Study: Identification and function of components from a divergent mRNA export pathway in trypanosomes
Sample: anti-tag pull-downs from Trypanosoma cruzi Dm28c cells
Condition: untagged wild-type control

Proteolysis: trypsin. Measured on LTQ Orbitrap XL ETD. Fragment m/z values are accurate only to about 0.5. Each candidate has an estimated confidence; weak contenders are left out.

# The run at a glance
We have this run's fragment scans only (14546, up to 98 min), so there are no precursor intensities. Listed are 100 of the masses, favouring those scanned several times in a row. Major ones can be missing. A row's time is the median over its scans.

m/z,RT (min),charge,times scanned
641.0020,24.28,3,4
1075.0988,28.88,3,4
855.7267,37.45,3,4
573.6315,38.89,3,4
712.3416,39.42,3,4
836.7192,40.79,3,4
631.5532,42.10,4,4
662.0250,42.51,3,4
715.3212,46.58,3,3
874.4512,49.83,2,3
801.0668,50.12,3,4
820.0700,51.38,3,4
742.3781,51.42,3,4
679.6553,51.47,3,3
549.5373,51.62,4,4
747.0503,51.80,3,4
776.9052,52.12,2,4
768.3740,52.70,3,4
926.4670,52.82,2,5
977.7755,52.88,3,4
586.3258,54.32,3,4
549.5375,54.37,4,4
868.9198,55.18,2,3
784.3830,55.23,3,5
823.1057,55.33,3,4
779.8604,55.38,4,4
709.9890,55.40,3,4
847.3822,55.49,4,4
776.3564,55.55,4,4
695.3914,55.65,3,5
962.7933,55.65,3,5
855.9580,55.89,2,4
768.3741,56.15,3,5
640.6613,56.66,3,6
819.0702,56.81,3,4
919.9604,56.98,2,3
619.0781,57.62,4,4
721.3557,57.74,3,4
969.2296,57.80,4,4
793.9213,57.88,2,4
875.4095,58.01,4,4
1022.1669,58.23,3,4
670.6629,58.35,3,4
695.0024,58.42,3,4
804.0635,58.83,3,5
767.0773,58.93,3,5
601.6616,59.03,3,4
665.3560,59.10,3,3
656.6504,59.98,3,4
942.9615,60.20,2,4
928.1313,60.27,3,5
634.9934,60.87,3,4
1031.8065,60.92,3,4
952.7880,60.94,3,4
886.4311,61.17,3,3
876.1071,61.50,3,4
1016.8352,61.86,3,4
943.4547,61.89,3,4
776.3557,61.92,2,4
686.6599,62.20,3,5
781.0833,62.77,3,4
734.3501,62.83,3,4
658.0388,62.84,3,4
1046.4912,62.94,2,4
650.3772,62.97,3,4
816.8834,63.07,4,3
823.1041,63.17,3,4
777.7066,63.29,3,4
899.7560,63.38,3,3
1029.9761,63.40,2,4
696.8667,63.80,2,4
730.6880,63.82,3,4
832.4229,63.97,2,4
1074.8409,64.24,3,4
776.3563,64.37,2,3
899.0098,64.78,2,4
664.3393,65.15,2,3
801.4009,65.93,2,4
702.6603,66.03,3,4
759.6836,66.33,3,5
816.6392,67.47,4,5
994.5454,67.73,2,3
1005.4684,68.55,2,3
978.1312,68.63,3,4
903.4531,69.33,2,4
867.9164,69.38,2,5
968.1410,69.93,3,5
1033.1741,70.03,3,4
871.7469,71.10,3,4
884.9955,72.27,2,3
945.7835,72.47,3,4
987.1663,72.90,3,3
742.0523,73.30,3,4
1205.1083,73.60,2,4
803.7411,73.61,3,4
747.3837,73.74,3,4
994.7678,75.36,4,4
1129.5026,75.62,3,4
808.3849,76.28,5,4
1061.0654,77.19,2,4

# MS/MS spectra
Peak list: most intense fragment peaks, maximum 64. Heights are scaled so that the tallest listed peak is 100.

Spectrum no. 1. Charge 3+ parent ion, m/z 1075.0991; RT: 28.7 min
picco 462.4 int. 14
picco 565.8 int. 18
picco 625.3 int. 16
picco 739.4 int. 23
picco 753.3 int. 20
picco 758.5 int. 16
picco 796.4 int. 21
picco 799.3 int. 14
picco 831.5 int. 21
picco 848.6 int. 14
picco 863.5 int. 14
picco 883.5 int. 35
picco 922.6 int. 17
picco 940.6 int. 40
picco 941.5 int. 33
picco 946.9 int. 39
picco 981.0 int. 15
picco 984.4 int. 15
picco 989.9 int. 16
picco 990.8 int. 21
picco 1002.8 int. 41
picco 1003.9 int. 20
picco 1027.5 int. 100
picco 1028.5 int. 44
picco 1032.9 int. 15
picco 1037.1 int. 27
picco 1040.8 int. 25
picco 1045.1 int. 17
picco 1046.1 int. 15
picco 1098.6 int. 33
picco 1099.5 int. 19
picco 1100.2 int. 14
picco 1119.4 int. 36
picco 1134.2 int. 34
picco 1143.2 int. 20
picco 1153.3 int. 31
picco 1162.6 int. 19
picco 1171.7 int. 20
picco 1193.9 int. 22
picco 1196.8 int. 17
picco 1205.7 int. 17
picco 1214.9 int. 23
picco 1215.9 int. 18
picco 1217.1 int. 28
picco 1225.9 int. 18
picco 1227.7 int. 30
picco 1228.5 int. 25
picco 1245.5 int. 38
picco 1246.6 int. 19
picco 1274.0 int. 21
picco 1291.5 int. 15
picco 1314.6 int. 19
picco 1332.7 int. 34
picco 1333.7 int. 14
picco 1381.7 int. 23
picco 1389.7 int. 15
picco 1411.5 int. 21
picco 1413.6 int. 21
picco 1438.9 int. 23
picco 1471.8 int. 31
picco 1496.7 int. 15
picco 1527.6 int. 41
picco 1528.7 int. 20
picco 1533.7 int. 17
Candidates: {"GGSGGSHGGGSGFGGESGGSYGGGEEASGSGGGYGGGSGK": "highly likely, 90%"}
Fragment assignments:
y6	462.4
y7	625.3
y9	739.4
b20-18^2	758.5
y10	796.4
y11	883.5
y12	940.6
y23^2	946.9
b13-18	984.4
y24^2 or b25-18^2	989.9
y13	1027.5
y13+i	1028.5
y14	1098.6
y14+i	1099.5
b30-18^2	1205.7
y15	1227.7
b16	1245.5
b16+i	1246.6
b17	1332.7
b17+i	1333.7
b34^2	1381.7
b18	1389.7
y34^2	1411.5
y17	1413.6
b36^2	1438.9
y19	1527.6
y19+i	1528.7
b20	1533.7

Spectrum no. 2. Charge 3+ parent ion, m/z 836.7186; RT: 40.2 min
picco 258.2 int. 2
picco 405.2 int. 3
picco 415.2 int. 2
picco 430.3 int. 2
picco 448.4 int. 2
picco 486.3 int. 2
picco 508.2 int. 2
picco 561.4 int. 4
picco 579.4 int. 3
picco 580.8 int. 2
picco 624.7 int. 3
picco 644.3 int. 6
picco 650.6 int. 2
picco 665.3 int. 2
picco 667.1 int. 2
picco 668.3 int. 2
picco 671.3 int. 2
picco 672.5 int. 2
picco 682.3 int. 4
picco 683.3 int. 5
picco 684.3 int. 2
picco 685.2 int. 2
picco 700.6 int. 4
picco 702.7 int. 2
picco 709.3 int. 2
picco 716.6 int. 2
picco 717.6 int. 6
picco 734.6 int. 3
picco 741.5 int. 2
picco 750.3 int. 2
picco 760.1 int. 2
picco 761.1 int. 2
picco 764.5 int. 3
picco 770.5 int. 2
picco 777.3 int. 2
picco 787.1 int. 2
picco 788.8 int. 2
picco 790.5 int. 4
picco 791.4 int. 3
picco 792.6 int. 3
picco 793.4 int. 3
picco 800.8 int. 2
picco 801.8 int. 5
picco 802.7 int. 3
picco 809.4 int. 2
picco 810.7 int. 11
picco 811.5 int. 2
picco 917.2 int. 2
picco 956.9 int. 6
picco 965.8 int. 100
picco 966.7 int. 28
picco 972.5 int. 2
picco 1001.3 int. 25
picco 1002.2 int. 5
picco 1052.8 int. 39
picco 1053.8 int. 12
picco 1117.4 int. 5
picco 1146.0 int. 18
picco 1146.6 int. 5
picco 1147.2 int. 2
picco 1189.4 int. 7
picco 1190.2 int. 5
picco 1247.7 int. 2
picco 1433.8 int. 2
Candidates: {"MSGECAPNVSVSVSTSHTTISGGGSR": "almost certain, 99%"}
Fragment assignments:
b3-18	258.2
b4	405.2
y5-18	415.2
b5	508.2
b6	579.4
y12^2	580.8
y15^2	717.6
y17^2	810.7
y19^2	917.2
y20^2	965.8
y10	972.5
y21^2	1001.3
y22^2	1052.8
y24^2	1146.0
y13	1247.7
y15	1433.8

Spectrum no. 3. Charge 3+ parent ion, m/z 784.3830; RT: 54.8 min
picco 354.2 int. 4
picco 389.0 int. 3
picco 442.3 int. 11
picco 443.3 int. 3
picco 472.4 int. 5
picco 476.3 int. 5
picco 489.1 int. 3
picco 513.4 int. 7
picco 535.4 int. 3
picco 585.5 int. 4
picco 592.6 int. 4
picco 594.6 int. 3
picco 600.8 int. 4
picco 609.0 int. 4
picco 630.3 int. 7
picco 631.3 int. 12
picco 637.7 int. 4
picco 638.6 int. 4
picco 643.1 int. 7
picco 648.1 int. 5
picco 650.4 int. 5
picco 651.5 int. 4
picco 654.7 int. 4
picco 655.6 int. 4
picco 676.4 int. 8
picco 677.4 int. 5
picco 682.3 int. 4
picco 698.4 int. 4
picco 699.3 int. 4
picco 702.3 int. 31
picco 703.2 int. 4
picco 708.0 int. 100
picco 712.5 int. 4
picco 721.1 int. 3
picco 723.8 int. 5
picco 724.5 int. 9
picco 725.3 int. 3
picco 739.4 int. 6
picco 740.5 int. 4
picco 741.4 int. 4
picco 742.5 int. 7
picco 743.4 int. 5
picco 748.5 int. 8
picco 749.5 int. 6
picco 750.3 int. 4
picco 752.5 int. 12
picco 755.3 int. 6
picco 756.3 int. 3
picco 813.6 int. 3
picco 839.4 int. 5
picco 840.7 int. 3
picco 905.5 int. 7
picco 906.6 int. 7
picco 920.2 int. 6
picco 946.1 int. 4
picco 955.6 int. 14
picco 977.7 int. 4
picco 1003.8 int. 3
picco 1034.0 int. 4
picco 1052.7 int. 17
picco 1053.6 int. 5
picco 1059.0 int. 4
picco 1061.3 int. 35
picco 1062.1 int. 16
Candidates: {"MVPQKPMC[+57.0215]VEVFNDYAPLGR": "highly likely, 90%"}
Fragment assignments:
y4	442.3
y4+i	443.3
y5	513.4
b10^2	600.8
b11^2	650.4
y6	676.4
y18^3	708.0
y8	905.5
b16^2	955.6
y9 or y18-17^2	1052.7
y18^2	1061.3

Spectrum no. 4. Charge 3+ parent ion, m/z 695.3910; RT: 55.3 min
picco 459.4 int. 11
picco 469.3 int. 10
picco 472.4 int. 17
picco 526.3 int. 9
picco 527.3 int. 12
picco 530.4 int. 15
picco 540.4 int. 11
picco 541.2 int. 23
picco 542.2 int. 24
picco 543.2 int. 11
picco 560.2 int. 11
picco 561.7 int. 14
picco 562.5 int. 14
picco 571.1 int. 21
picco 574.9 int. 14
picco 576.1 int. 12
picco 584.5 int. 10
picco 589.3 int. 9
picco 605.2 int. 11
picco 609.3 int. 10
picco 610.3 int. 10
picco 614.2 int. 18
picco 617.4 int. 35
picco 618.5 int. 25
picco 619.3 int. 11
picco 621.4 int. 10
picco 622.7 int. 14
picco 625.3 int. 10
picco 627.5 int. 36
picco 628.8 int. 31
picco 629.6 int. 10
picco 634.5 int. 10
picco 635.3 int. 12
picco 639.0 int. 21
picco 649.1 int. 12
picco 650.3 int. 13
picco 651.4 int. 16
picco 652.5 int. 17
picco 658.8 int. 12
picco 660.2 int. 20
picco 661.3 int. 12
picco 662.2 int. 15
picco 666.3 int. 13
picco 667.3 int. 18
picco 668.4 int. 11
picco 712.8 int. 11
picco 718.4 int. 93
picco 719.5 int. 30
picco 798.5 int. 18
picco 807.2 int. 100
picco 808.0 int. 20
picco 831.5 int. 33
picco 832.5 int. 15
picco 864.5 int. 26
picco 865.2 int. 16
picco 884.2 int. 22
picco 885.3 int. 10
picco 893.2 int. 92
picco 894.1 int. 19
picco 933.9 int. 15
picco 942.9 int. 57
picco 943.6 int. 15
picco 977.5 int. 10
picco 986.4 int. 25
Candidates: {"LSVGDPTLDKNLLTSAAQIK": "almost certain, 99%"}
Fragment assignments:
y4	459.4
b5	472.4
y5	530.4
y6	617.4
b12^2	627.5
y18^3	628.8
y12^2	651.4
y7	718.4
y7+i	719.5
y15^2	807.2
y8	831.5
y8+i	832.5
y16^2	864.5
y17^2	893.2
y18^2	942.9
y19^2	986.4

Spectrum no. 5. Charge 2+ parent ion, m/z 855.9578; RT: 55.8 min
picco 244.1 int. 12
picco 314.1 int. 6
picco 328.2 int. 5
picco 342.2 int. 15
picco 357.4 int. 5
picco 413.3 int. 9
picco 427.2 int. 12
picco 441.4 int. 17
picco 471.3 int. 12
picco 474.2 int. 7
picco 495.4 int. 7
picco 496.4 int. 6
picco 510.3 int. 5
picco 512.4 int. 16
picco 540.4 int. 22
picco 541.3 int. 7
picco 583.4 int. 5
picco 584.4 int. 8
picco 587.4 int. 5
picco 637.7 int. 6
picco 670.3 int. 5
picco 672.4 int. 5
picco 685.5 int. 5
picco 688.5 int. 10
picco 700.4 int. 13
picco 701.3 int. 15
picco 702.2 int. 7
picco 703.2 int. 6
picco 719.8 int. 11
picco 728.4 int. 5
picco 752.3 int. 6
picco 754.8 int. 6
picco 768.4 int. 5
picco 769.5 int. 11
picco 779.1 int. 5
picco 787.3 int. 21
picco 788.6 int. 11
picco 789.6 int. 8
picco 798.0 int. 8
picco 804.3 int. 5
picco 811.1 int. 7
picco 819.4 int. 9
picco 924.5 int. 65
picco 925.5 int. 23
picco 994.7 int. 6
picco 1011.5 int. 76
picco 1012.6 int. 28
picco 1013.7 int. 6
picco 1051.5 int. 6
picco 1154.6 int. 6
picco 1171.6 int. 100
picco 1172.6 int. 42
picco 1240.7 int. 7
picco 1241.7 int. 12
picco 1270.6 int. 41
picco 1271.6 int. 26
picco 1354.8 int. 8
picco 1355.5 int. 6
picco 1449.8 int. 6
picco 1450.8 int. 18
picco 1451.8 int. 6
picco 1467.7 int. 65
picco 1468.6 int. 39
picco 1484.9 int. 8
Candidates: {"LLDVVC[+57.0215]SPENLNIPK": "almost certain, 99%"}
Fragment assignments:
y2	244.1
b3	342.2
y3	357.4
a4	413.3
b4	441.4
y4	471.3
a5	512.4
b5	540.4
b5+i	541.3
y5	584.4
a6	672.4
y12^2	685.5
b6	700.4
b7	787.3
y8	924.5
y8+i	925.5
y9	1011.5
y9+i	1012.6
y10-17	1154.6
y10	1171.6
y10+i	1172.6
b11	1240.7
y11	1270.6
y11+i	1271.6
b12	1354.8
b13-18	1449.8
b13-17	1450.8
b13-17+i	1451.8
b13	1467.7
b13+i	1468.6
y13	1484.9

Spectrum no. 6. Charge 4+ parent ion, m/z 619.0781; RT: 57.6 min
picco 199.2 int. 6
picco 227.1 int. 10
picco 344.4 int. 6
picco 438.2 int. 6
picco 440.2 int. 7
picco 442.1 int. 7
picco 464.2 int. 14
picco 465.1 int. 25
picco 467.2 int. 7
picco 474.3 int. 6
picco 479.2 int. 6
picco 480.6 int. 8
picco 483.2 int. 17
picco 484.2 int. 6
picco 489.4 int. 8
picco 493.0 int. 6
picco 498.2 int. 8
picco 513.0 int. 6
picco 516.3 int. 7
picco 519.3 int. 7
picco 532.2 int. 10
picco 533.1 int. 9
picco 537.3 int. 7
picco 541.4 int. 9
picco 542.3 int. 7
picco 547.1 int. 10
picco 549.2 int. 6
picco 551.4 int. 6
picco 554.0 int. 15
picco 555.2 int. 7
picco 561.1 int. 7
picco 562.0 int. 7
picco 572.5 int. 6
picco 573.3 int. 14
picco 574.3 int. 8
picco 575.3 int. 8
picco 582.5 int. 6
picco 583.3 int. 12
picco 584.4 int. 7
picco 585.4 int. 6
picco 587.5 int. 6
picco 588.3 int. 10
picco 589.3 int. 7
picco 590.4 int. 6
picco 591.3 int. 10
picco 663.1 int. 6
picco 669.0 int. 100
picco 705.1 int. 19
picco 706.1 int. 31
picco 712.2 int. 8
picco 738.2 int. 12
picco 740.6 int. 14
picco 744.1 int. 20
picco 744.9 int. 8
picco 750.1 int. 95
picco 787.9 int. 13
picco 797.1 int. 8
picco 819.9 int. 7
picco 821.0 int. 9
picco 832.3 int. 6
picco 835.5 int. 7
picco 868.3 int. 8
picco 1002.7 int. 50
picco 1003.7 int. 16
Candidates: {"IINEPTAAAIAYGLDKVEDGKER": "highly likely, 90%"}
Fragment assignments:
a2	199.2
b2	227.1
y4	489.4
y19^3	669.0
y12^2	705.1
y20-18^3 or y20-17^3	706.1
y13^2	740.6
y21^3	750.1
y14^2	797.1
y16^2	868.3
y19^2	1002.7

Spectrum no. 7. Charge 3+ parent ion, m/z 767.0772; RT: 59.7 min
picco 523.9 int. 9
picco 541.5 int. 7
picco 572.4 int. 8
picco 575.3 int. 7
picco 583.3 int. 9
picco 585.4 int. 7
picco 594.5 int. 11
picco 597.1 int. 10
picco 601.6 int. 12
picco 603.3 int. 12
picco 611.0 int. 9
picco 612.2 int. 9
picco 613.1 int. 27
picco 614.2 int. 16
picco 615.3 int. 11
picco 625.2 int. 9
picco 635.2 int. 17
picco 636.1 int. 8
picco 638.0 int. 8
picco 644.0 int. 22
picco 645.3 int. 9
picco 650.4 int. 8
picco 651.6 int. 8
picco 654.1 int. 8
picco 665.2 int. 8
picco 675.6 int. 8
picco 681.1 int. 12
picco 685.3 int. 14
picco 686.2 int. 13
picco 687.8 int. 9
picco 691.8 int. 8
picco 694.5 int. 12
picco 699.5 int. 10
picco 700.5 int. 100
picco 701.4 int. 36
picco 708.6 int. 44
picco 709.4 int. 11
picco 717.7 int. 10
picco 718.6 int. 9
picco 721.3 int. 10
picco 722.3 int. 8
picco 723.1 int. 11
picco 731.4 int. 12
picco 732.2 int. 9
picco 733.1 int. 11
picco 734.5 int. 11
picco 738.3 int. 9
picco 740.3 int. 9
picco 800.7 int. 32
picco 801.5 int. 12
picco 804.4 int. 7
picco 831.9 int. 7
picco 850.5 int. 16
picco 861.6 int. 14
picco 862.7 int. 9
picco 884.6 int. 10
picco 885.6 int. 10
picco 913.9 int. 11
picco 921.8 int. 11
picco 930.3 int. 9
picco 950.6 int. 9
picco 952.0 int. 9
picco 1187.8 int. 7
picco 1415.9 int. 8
Candidates: {"IFDLENKDVIVELAPEAQQK": "highly likely, 90%"}
Fragment assignments:
b10^2	594.5
y5	603.3
b11^2	644.0
b12-18^2	699.5
y6	700.5
y6+i	701.4
b12^2	708.6
b14^2	800.7
y8	884.6
b16^2	913.9
b10	1187.8
b12	1415.9

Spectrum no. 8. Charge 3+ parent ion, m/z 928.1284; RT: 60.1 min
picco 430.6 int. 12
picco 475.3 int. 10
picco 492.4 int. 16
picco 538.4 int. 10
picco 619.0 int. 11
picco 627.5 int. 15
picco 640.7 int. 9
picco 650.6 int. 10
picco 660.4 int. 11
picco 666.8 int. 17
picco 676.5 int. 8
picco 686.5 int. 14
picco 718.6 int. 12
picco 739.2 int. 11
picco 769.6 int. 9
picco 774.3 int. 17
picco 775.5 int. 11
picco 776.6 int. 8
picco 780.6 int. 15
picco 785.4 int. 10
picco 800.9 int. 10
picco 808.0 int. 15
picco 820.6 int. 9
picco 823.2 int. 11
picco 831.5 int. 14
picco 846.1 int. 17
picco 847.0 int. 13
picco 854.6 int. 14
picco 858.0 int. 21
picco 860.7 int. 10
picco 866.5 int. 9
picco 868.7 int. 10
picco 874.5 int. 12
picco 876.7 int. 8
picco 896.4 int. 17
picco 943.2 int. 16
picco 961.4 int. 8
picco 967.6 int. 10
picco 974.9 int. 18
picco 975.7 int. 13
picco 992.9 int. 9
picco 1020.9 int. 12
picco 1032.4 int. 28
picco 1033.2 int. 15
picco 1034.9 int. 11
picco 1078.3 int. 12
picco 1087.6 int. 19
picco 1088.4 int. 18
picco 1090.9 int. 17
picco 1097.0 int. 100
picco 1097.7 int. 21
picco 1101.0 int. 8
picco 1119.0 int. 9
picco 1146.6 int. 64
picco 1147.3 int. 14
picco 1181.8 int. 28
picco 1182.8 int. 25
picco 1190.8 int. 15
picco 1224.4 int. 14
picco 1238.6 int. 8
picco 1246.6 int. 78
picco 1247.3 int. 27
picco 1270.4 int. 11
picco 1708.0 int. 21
Candidates: {"YQEAVEDMPC[+57.0215]GNVVGLVGVDKYIVK": "highly likely, 90%"}
Fragment assignments:
b4-17	475.3
b4	492.4
y5	650.6
y15^2	780.6
y16^2	860.7
y18^2	974.9
y19^2	1032.4
y20^2	1097.0
y21^2	1146.6
y22^2	1181.8
y11	1190.8
y23^2	1246.6

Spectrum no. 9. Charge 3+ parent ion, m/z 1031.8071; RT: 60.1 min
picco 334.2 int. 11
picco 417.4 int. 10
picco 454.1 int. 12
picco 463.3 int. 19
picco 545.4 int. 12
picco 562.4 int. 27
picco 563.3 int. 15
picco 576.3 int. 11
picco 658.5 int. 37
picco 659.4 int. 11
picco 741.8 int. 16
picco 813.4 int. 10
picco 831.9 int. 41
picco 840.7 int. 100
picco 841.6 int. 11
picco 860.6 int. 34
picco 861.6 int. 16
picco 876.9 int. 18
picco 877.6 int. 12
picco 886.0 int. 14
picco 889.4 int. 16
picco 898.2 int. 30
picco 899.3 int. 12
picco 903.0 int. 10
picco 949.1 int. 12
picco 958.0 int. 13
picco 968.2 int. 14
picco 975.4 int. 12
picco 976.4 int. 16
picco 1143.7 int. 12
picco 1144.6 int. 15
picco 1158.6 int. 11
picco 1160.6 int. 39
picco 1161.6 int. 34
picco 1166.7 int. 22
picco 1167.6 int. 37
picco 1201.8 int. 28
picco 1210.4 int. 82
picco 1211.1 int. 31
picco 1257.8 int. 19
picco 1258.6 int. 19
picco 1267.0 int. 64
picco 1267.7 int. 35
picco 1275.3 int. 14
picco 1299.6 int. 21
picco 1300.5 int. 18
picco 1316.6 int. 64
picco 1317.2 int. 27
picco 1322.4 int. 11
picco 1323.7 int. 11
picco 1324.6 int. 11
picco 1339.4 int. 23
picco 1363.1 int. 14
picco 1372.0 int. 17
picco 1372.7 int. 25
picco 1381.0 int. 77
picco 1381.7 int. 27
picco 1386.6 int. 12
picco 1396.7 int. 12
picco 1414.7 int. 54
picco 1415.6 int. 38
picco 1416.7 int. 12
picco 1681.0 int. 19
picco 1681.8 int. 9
Candidates: {"FWEVISDEHGVDPTGTYQGDSDLQLER": "almost certain, 99%"}
Fragment assignments:
b2	334.2
y3	417.4
b3	463.3
y4	545.4
b4	562.4
y5	658.5
y5+i	659.4
y13^2	741.8
y15^2	840.7
y7	860.6
y7+i	861.6
b16-18^2	876.9
b16^2	886.0
y16^2	898.2
y8	975.4
y18^2	976.4
b9 or y10-17	1143.7
y10	1160.6
y10+i	1161.6
y21^2	1166.7
y22^2	1210.4
y23-18^2	1257.8
y23^2	1267.0
b23^2	1275.3
b11	1299.6
b11+i	1300.5
y24^2	1316.6
y11	1323.7
y11+i	1324.6
b24^2	1339.4
y25^2	1381.0
b25-18^2 or a12	1386.6
b12-18	1396.7
b12	1414.7
b12+i	1415.6

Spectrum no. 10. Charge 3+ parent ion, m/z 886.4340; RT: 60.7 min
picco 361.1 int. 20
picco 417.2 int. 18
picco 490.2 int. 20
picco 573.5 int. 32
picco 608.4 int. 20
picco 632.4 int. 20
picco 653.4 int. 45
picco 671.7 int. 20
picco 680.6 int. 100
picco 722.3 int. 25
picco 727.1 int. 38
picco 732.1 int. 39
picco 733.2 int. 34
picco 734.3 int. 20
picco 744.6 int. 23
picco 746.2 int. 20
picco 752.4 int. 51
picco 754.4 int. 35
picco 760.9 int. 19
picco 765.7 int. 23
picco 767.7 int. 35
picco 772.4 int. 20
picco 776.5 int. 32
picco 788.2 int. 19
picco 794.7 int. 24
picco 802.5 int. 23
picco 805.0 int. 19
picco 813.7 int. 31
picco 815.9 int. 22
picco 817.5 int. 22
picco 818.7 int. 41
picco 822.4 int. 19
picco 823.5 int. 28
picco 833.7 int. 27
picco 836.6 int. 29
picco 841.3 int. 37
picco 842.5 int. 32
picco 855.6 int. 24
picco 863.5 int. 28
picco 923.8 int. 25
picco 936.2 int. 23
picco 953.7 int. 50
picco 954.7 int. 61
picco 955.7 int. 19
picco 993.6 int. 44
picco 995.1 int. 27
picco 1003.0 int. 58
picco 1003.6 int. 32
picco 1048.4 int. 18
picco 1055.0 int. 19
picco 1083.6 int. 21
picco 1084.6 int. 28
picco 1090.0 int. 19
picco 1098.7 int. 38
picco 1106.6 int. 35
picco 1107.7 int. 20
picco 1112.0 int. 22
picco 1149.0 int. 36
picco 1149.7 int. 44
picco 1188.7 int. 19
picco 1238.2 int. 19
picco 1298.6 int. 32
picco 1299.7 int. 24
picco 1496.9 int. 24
Candidates: {"SQVFSTYQDNQPGVLIQVYEGER": "almost certain, 99%"}
Fragment assignments:
y3	361.1
y4	490.2
y5	653.4
y12^2	680.6
b13^2	727.1
y13^2	744.6
y6	752.4
b14^2	776.5
y7-17	863.5
b17^2	953.7
y8	993.6
b18^2	1003.0
y18^2	1055.0
b19^2	1084.6
y19^2	1098.7
y9	1106.6
y9+i	1107.7
b20^2	1149.0
y10-17	1188.7
b11	1298.6
b11+i	1299.7

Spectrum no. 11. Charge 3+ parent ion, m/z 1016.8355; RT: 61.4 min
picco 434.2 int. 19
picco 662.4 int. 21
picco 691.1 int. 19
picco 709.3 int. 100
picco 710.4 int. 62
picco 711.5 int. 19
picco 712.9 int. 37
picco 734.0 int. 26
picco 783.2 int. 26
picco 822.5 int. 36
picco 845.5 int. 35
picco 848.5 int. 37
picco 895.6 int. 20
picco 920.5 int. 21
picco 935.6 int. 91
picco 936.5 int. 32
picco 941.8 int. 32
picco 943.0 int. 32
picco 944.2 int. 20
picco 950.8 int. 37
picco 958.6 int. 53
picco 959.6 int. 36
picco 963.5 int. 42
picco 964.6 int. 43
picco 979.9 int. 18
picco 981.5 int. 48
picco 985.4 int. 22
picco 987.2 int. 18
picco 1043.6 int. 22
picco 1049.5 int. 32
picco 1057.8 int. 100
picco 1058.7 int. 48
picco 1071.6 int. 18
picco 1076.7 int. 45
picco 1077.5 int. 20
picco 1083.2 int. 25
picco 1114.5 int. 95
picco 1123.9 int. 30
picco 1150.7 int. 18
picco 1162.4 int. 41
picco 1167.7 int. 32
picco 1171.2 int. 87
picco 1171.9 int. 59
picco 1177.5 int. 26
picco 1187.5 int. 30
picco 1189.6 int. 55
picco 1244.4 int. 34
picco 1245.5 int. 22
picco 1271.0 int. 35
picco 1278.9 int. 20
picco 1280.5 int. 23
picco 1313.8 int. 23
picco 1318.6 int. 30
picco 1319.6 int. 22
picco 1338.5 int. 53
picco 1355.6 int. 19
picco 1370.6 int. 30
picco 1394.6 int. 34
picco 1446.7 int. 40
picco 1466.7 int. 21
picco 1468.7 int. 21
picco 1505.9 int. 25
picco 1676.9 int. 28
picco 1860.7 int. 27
Candidates: {"VLYDAEISQIHQSVTDTNVILSMDNSR": "highly likely, 90%"}
Fragment assignments:
y6	709.3
y14^2	783.2
y7	822.5
y8	935.6
y8+i	936.5
b19^2	1057.8
y22^2	1244.4
b25^2	1394.6

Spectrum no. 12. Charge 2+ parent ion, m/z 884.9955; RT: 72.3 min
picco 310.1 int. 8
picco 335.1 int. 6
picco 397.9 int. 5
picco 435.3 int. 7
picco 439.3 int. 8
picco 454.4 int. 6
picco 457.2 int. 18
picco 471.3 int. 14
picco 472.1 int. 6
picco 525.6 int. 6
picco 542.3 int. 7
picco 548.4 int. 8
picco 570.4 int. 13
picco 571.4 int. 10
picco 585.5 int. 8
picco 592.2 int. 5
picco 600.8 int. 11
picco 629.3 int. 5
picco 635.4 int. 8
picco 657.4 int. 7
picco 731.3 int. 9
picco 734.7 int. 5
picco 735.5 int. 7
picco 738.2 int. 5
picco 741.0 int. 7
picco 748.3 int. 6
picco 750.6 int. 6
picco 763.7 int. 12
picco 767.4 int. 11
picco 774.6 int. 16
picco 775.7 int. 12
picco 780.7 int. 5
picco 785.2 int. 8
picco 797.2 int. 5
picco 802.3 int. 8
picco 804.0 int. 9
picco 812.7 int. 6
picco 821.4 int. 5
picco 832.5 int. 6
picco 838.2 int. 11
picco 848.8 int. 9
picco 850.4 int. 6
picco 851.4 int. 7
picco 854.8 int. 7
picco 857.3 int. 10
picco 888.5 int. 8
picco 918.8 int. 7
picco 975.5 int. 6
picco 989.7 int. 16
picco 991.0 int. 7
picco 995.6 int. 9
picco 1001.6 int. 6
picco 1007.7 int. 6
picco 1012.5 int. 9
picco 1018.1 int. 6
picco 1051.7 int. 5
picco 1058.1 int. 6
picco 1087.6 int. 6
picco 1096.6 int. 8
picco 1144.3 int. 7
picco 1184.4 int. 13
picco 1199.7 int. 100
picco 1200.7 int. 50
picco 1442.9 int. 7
Candidates: {"EVVELPLTNPELFLR": "almost certain, 99%"}
Fragment assignments:
b3-18	310.1
y3	435.3
b4-18	439.3
b4	457.2
a5	542.3
y4	548.4
b5	570.4
y10^2	600.8
y6	774.6
y7	888.5
y8	989.7
b9	995.6
y10	1199.7
y10+i	1200.7

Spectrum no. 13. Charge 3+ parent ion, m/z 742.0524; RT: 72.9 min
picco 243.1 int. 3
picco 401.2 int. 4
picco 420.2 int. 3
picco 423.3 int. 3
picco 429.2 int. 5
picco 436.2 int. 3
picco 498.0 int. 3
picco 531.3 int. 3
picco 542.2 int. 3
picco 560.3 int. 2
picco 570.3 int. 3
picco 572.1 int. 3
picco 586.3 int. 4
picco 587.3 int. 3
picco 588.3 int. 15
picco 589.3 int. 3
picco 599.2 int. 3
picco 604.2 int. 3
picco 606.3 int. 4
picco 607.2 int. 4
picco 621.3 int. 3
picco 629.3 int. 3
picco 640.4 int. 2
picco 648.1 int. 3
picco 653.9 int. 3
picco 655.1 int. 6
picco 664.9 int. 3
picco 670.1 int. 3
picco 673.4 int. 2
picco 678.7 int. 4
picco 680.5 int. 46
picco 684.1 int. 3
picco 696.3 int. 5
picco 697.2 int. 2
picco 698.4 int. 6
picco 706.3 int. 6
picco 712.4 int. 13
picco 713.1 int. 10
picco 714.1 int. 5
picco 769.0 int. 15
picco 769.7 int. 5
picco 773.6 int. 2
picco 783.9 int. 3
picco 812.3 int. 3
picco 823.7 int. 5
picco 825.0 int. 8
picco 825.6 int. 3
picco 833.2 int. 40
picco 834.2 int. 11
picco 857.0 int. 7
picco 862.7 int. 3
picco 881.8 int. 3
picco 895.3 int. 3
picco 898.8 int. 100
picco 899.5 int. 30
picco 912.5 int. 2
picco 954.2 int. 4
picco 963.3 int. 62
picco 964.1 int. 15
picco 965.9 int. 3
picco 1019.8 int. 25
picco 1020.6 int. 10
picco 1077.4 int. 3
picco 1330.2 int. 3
Candidates: {"ADLEMQIESLTEELAYLKK": "almost certain, 99%"}
Fragment assignments:
b4	429.2
b5-18	542.2
b5	560.3
y11^2	648.1
y17^3 or b12^2	680.5
y12^2	712.4
y13^2	769.0
y14^2	833.2
y15^2	898.8
y16^2	963.3
y17^2	1019.8

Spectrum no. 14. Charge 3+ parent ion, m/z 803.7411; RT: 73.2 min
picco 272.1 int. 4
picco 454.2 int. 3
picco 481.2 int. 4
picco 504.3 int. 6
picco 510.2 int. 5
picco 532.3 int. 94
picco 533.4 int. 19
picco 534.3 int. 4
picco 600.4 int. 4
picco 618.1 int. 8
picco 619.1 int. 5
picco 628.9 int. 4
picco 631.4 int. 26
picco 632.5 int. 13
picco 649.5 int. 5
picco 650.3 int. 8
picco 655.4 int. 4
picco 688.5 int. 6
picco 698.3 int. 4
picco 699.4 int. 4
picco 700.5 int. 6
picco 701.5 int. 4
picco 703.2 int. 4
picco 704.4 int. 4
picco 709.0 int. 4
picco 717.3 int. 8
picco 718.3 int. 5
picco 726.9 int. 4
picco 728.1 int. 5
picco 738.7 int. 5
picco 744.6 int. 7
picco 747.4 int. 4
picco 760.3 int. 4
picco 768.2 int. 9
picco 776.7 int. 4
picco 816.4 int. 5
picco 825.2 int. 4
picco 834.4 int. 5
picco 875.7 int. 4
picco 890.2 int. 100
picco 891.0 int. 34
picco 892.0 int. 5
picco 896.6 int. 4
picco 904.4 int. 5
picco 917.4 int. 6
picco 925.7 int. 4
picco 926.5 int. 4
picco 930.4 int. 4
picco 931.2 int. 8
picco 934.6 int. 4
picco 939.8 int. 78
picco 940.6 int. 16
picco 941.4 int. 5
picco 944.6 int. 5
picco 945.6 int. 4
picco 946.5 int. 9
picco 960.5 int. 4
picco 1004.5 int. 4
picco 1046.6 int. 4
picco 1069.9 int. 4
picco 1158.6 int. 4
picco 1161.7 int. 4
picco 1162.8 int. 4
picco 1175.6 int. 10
Candidates: {"FDGALNVDLTEFQTNLVPYPR": "almost certain, 99%"}
Fragment assignments:
b5	504.3
y4	532.3
y4+i	533.4
y5	631.4
y5+i	632.5
b7-18	699.4
b7	717.3
y6	744.6
b16^2	890.2
y15^2	896.6
b17^2	939.8
b10	1046.6
b11	1175.6

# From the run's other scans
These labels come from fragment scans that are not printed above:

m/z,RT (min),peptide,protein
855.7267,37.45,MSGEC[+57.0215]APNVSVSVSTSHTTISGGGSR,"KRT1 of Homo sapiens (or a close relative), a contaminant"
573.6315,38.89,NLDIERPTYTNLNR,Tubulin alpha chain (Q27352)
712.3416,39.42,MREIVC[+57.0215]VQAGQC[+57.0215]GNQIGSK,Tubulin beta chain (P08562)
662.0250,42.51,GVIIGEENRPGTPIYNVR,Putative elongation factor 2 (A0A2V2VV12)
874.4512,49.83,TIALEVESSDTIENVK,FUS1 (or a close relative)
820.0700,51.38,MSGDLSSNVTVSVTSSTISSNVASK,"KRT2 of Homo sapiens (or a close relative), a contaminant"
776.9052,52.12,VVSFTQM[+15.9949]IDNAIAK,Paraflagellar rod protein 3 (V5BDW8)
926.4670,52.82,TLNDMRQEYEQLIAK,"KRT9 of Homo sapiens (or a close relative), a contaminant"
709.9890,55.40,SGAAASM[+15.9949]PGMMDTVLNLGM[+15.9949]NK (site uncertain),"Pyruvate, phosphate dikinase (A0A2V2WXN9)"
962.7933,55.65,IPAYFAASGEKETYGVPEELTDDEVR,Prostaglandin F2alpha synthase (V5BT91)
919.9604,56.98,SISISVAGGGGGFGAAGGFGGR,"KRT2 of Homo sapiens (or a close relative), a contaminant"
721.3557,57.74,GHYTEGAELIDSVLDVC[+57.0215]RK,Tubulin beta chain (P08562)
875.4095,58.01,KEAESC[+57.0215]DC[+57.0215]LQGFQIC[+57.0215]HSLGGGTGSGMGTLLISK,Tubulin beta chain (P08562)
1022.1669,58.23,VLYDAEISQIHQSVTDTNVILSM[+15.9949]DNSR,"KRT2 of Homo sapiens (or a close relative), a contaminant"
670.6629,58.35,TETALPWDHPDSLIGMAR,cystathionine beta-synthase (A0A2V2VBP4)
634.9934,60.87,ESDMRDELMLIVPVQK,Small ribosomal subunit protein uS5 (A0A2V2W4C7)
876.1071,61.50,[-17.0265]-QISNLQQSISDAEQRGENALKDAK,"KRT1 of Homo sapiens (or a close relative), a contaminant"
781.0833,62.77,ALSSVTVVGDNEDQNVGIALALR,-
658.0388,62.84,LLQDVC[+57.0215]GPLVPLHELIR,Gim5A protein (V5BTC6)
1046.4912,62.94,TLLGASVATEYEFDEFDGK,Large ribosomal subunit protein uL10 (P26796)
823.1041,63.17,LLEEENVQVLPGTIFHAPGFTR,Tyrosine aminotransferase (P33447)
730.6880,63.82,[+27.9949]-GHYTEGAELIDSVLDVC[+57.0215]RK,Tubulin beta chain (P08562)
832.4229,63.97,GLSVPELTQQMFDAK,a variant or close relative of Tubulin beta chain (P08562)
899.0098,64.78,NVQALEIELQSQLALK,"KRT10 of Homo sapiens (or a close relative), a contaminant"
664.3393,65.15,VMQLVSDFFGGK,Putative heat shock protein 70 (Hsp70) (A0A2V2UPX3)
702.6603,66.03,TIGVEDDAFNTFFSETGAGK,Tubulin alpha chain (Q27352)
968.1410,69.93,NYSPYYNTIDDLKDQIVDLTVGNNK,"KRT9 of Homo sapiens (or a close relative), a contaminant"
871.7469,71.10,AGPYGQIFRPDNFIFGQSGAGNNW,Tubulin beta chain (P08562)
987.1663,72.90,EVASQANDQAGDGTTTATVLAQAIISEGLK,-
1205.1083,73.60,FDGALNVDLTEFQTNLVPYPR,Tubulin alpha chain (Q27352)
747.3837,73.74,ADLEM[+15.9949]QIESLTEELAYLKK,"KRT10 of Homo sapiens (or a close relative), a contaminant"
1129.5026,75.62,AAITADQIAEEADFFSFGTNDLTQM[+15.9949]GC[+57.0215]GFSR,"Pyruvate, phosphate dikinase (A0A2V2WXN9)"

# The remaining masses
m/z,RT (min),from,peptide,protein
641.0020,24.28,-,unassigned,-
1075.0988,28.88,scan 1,GGSGGSHGGGSGFGGESGGSYGGGEEASGSGGGYGGGSGK,"KRT9 of Homo sapiens (or a close relative), a contaminant"
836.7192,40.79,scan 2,MSGECAPNVSVSVSTSHTTISGGGSR,"KRT1 of Homo sapiens (or a close relative), a contaminant"
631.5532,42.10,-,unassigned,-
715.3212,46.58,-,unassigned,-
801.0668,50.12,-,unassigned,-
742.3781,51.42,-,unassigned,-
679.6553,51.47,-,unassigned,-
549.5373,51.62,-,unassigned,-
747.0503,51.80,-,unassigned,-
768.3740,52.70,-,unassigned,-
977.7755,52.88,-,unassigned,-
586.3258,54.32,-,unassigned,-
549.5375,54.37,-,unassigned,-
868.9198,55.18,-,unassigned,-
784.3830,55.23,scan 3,MVPQKPMC[+57.0215]VEVFNDYAPLGR,Elongation factor 1-alpha (Ef-1-alpha) (V5DGZ5)
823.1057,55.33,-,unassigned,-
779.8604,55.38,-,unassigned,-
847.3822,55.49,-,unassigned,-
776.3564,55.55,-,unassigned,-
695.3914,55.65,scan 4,LSVGDPTLDKNLLTSAAQIK,Tyrosine aminotransferase (P33447)
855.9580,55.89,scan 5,LLDVVC[+57.0215]SPENLNIPK,Amidinotransferase (V5B5E2)
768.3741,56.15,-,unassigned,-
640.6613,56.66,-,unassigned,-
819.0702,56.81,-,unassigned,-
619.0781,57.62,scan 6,IINEPTAAAIAYGLDKVEDGKER,Putative heat shock protein 70 (Hsp70) (A0A2V2UPX3)
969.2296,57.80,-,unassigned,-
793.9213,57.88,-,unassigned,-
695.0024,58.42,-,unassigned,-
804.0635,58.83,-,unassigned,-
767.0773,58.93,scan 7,IFDLENKDVIVELAPEAQQK,Activated protein kinase C receptor homolog (V5BDQ2)
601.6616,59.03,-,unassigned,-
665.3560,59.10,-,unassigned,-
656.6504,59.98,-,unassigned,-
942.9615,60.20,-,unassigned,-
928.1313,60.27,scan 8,YQEAVEDMPC[+57.0215]GNVVGLVGVDKYIVK,Putative elongation factor 2 (A0A2V2VV12)
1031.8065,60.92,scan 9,FWEVISDEHGVDPTGTYQGDSDLQLER,Tubulin beta chain (P08562)
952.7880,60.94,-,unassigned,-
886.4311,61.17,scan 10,SQVFSTYQDNQPGVLIQVYEGER,Glucose-regulated protein 78 (V5BCB8)
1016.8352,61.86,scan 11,VLYDAEISQIHQSVTDTNVILSMDNSR,"KRT2 of Homo sapiens (or a close relative), a contaminant"
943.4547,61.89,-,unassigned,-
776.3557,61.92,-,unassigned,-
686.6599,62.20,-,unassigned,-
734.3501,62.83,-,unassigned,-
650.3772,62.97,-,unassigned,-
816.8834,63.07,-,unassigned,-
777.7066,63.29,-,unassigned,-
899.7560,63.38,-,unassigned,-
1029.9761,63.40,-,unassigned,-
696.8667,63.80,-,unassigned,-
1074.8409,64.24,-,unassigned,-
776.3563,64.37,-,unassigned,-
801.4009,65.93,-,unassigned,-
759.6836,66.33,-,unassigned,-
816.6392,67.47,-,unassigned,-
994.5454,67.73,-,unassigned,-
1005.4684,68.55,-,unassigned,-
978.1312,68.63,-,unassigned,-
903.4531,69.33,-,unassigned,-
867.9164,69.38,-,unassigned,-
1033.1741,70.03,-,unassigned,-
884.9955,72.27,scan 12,EVVELPLTNPELFLR,26S protease regulatory subunit (V5BSS5)
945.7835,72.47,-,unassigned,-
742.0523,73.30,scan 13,ADLEMQIESLTEELAYLKK,"KRT10 of Homo sapiens (or a close relative), a contaminant"
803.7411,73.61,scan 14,FDGALNVDLTEFQTNLVPYPR,Tubulin alpha chain (Q27352)
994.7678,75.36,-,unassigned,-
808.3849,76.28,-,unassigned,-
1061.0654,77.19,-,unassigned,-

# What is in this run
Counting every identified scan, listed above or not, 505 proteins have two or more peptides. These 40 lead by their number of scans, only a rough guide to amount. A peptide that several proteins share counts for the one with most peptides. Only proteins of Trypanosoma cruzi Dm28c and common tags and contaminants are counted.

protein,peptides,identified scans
Tubulin beta chain (P08562),37,181
Tubulin alpha chain (Q27352),25,148
"Keratin, type II cytoskeletal 1 (KRT1, P04264, Homo sapiens), a common contaminant",43,128
"Pyruvate, phosphate dikinase (C3747_44g137, A0A2V2WXN9)",51,107
"Keratin, type II cytoskeletal 2 epidermal (KRT2, P35908, Homo sapiens), a common contaminant",51,98
"Keratin, type I cytoskeletal 10 (KRT10, P13645, Homo sapiens), a common contaminant",42,90
"Keratin, type I cytoskeletal 9 (KRT9, P35527, Homo sapiens), a common contaminant",35,79
"Putative heat shock protein 70 (Hsp70) (C4B63_133g58, A0A2V2UPX3)",37,77
"Elongation factor 1-alpha (Ef-1-alpha) (TCDM_04654, V5DGZ5)",24,62
Heat shock-like 85 kDa protein (P06660),28,59
"Chaperonin HSP60, mitochondrial (HSP60, Q95046)",32,50
"Putative heat shock 70 kDa protein, mitochondrial (C3747_249g19, A0A2V2VMC7)",30,49
"Putative elongation factor 2 (C4B63_13g152, A0A2V2VV12)",30,47
"Glutamate dehydrogenase (C4B63_57g131, O61083)",23,45
"Cytoskeleton-associated protein CAP5.5 (TCDM_05540, V5DES7)",30,38
"Prostaglandin F2alpha synthase (TCDM_00059, V5BT91)",18,34
Tyrosine aminotransferase (P33447),19,32
"Glucose-regulated protein 78 (TCDM_08367, V5BCB8)",21,31
"urocanate hydratase (C4B63_11g40, A0A2V2VR98)",20,30
"Keratin, type I cytoskeletal 14 (KRT14, P02533, Homo sapiens), a common contaminant",21,28
"Plasma membrane ATPase (C4B63_97g36, A0A2V2UT56)",20,26
"Uncharacterized protein (C4B63_104g101, A0A2V2USE3)",16,26
"Putative Mitochondrial outer membrane protein porin (C4B63_34g297, A0A2V2VBP0)",14,26
"Keratin, type II cytoskeletal 5 (KRT5, P13647, Homo sapiens), a common contaminant",19,25
"Putative retrotransposon hot spot (RHS) protein (C4B63_483g4, A0A2V2UHC3)",19,25
"40S ribosomal protein S4 (rpS4-3, O62594)",18,25
"Uncharacterized protein (TCDM_02643, V5BQQ6)",19,24
"Polyadenylate-binding protein (TCDM_00069, V5DUJ1)",16,24
"Thiol-dependent reductase 1 (TCDM_06784, V5DBY4)",16,24
"Malate dehydrogenase (TCDM_04026, V5BHN5)",11,24
"Paraflagellar rod protein 2 (C4B63_55g48, A0A2V2V0W2)",17,23
"Paraflagellar rod protein 3 (TCDM_07792, V5BDW8)",16,23
"Uncharacterized protein (TCDM_08698, V5BGB6)",14,22
"40S ribosomal protein S3 (C3747_193g64, A0A2V2X1A2)",11,22
"Glutamate dehydrogenase (TCDM_03103, V5B4M0)",18,21
"9,11-endoperoxide prostaglandin H2 reductase (Tc00.1047053511287.49, Q4DJ07)",16,21
"phosphopyruvate hydratase (TCDM_04067, V5BRU1)",15,21
"H(+)-exporting diphosphatase (TCDM_04844, V5BFF6)",14,21
"ATP synthase subunit beta (TCDM_08090, V5B8F9)",14,21
"Mitochondrial RNA binding complex 1 subunit (TCDM_03925, V5BHU4)",15,20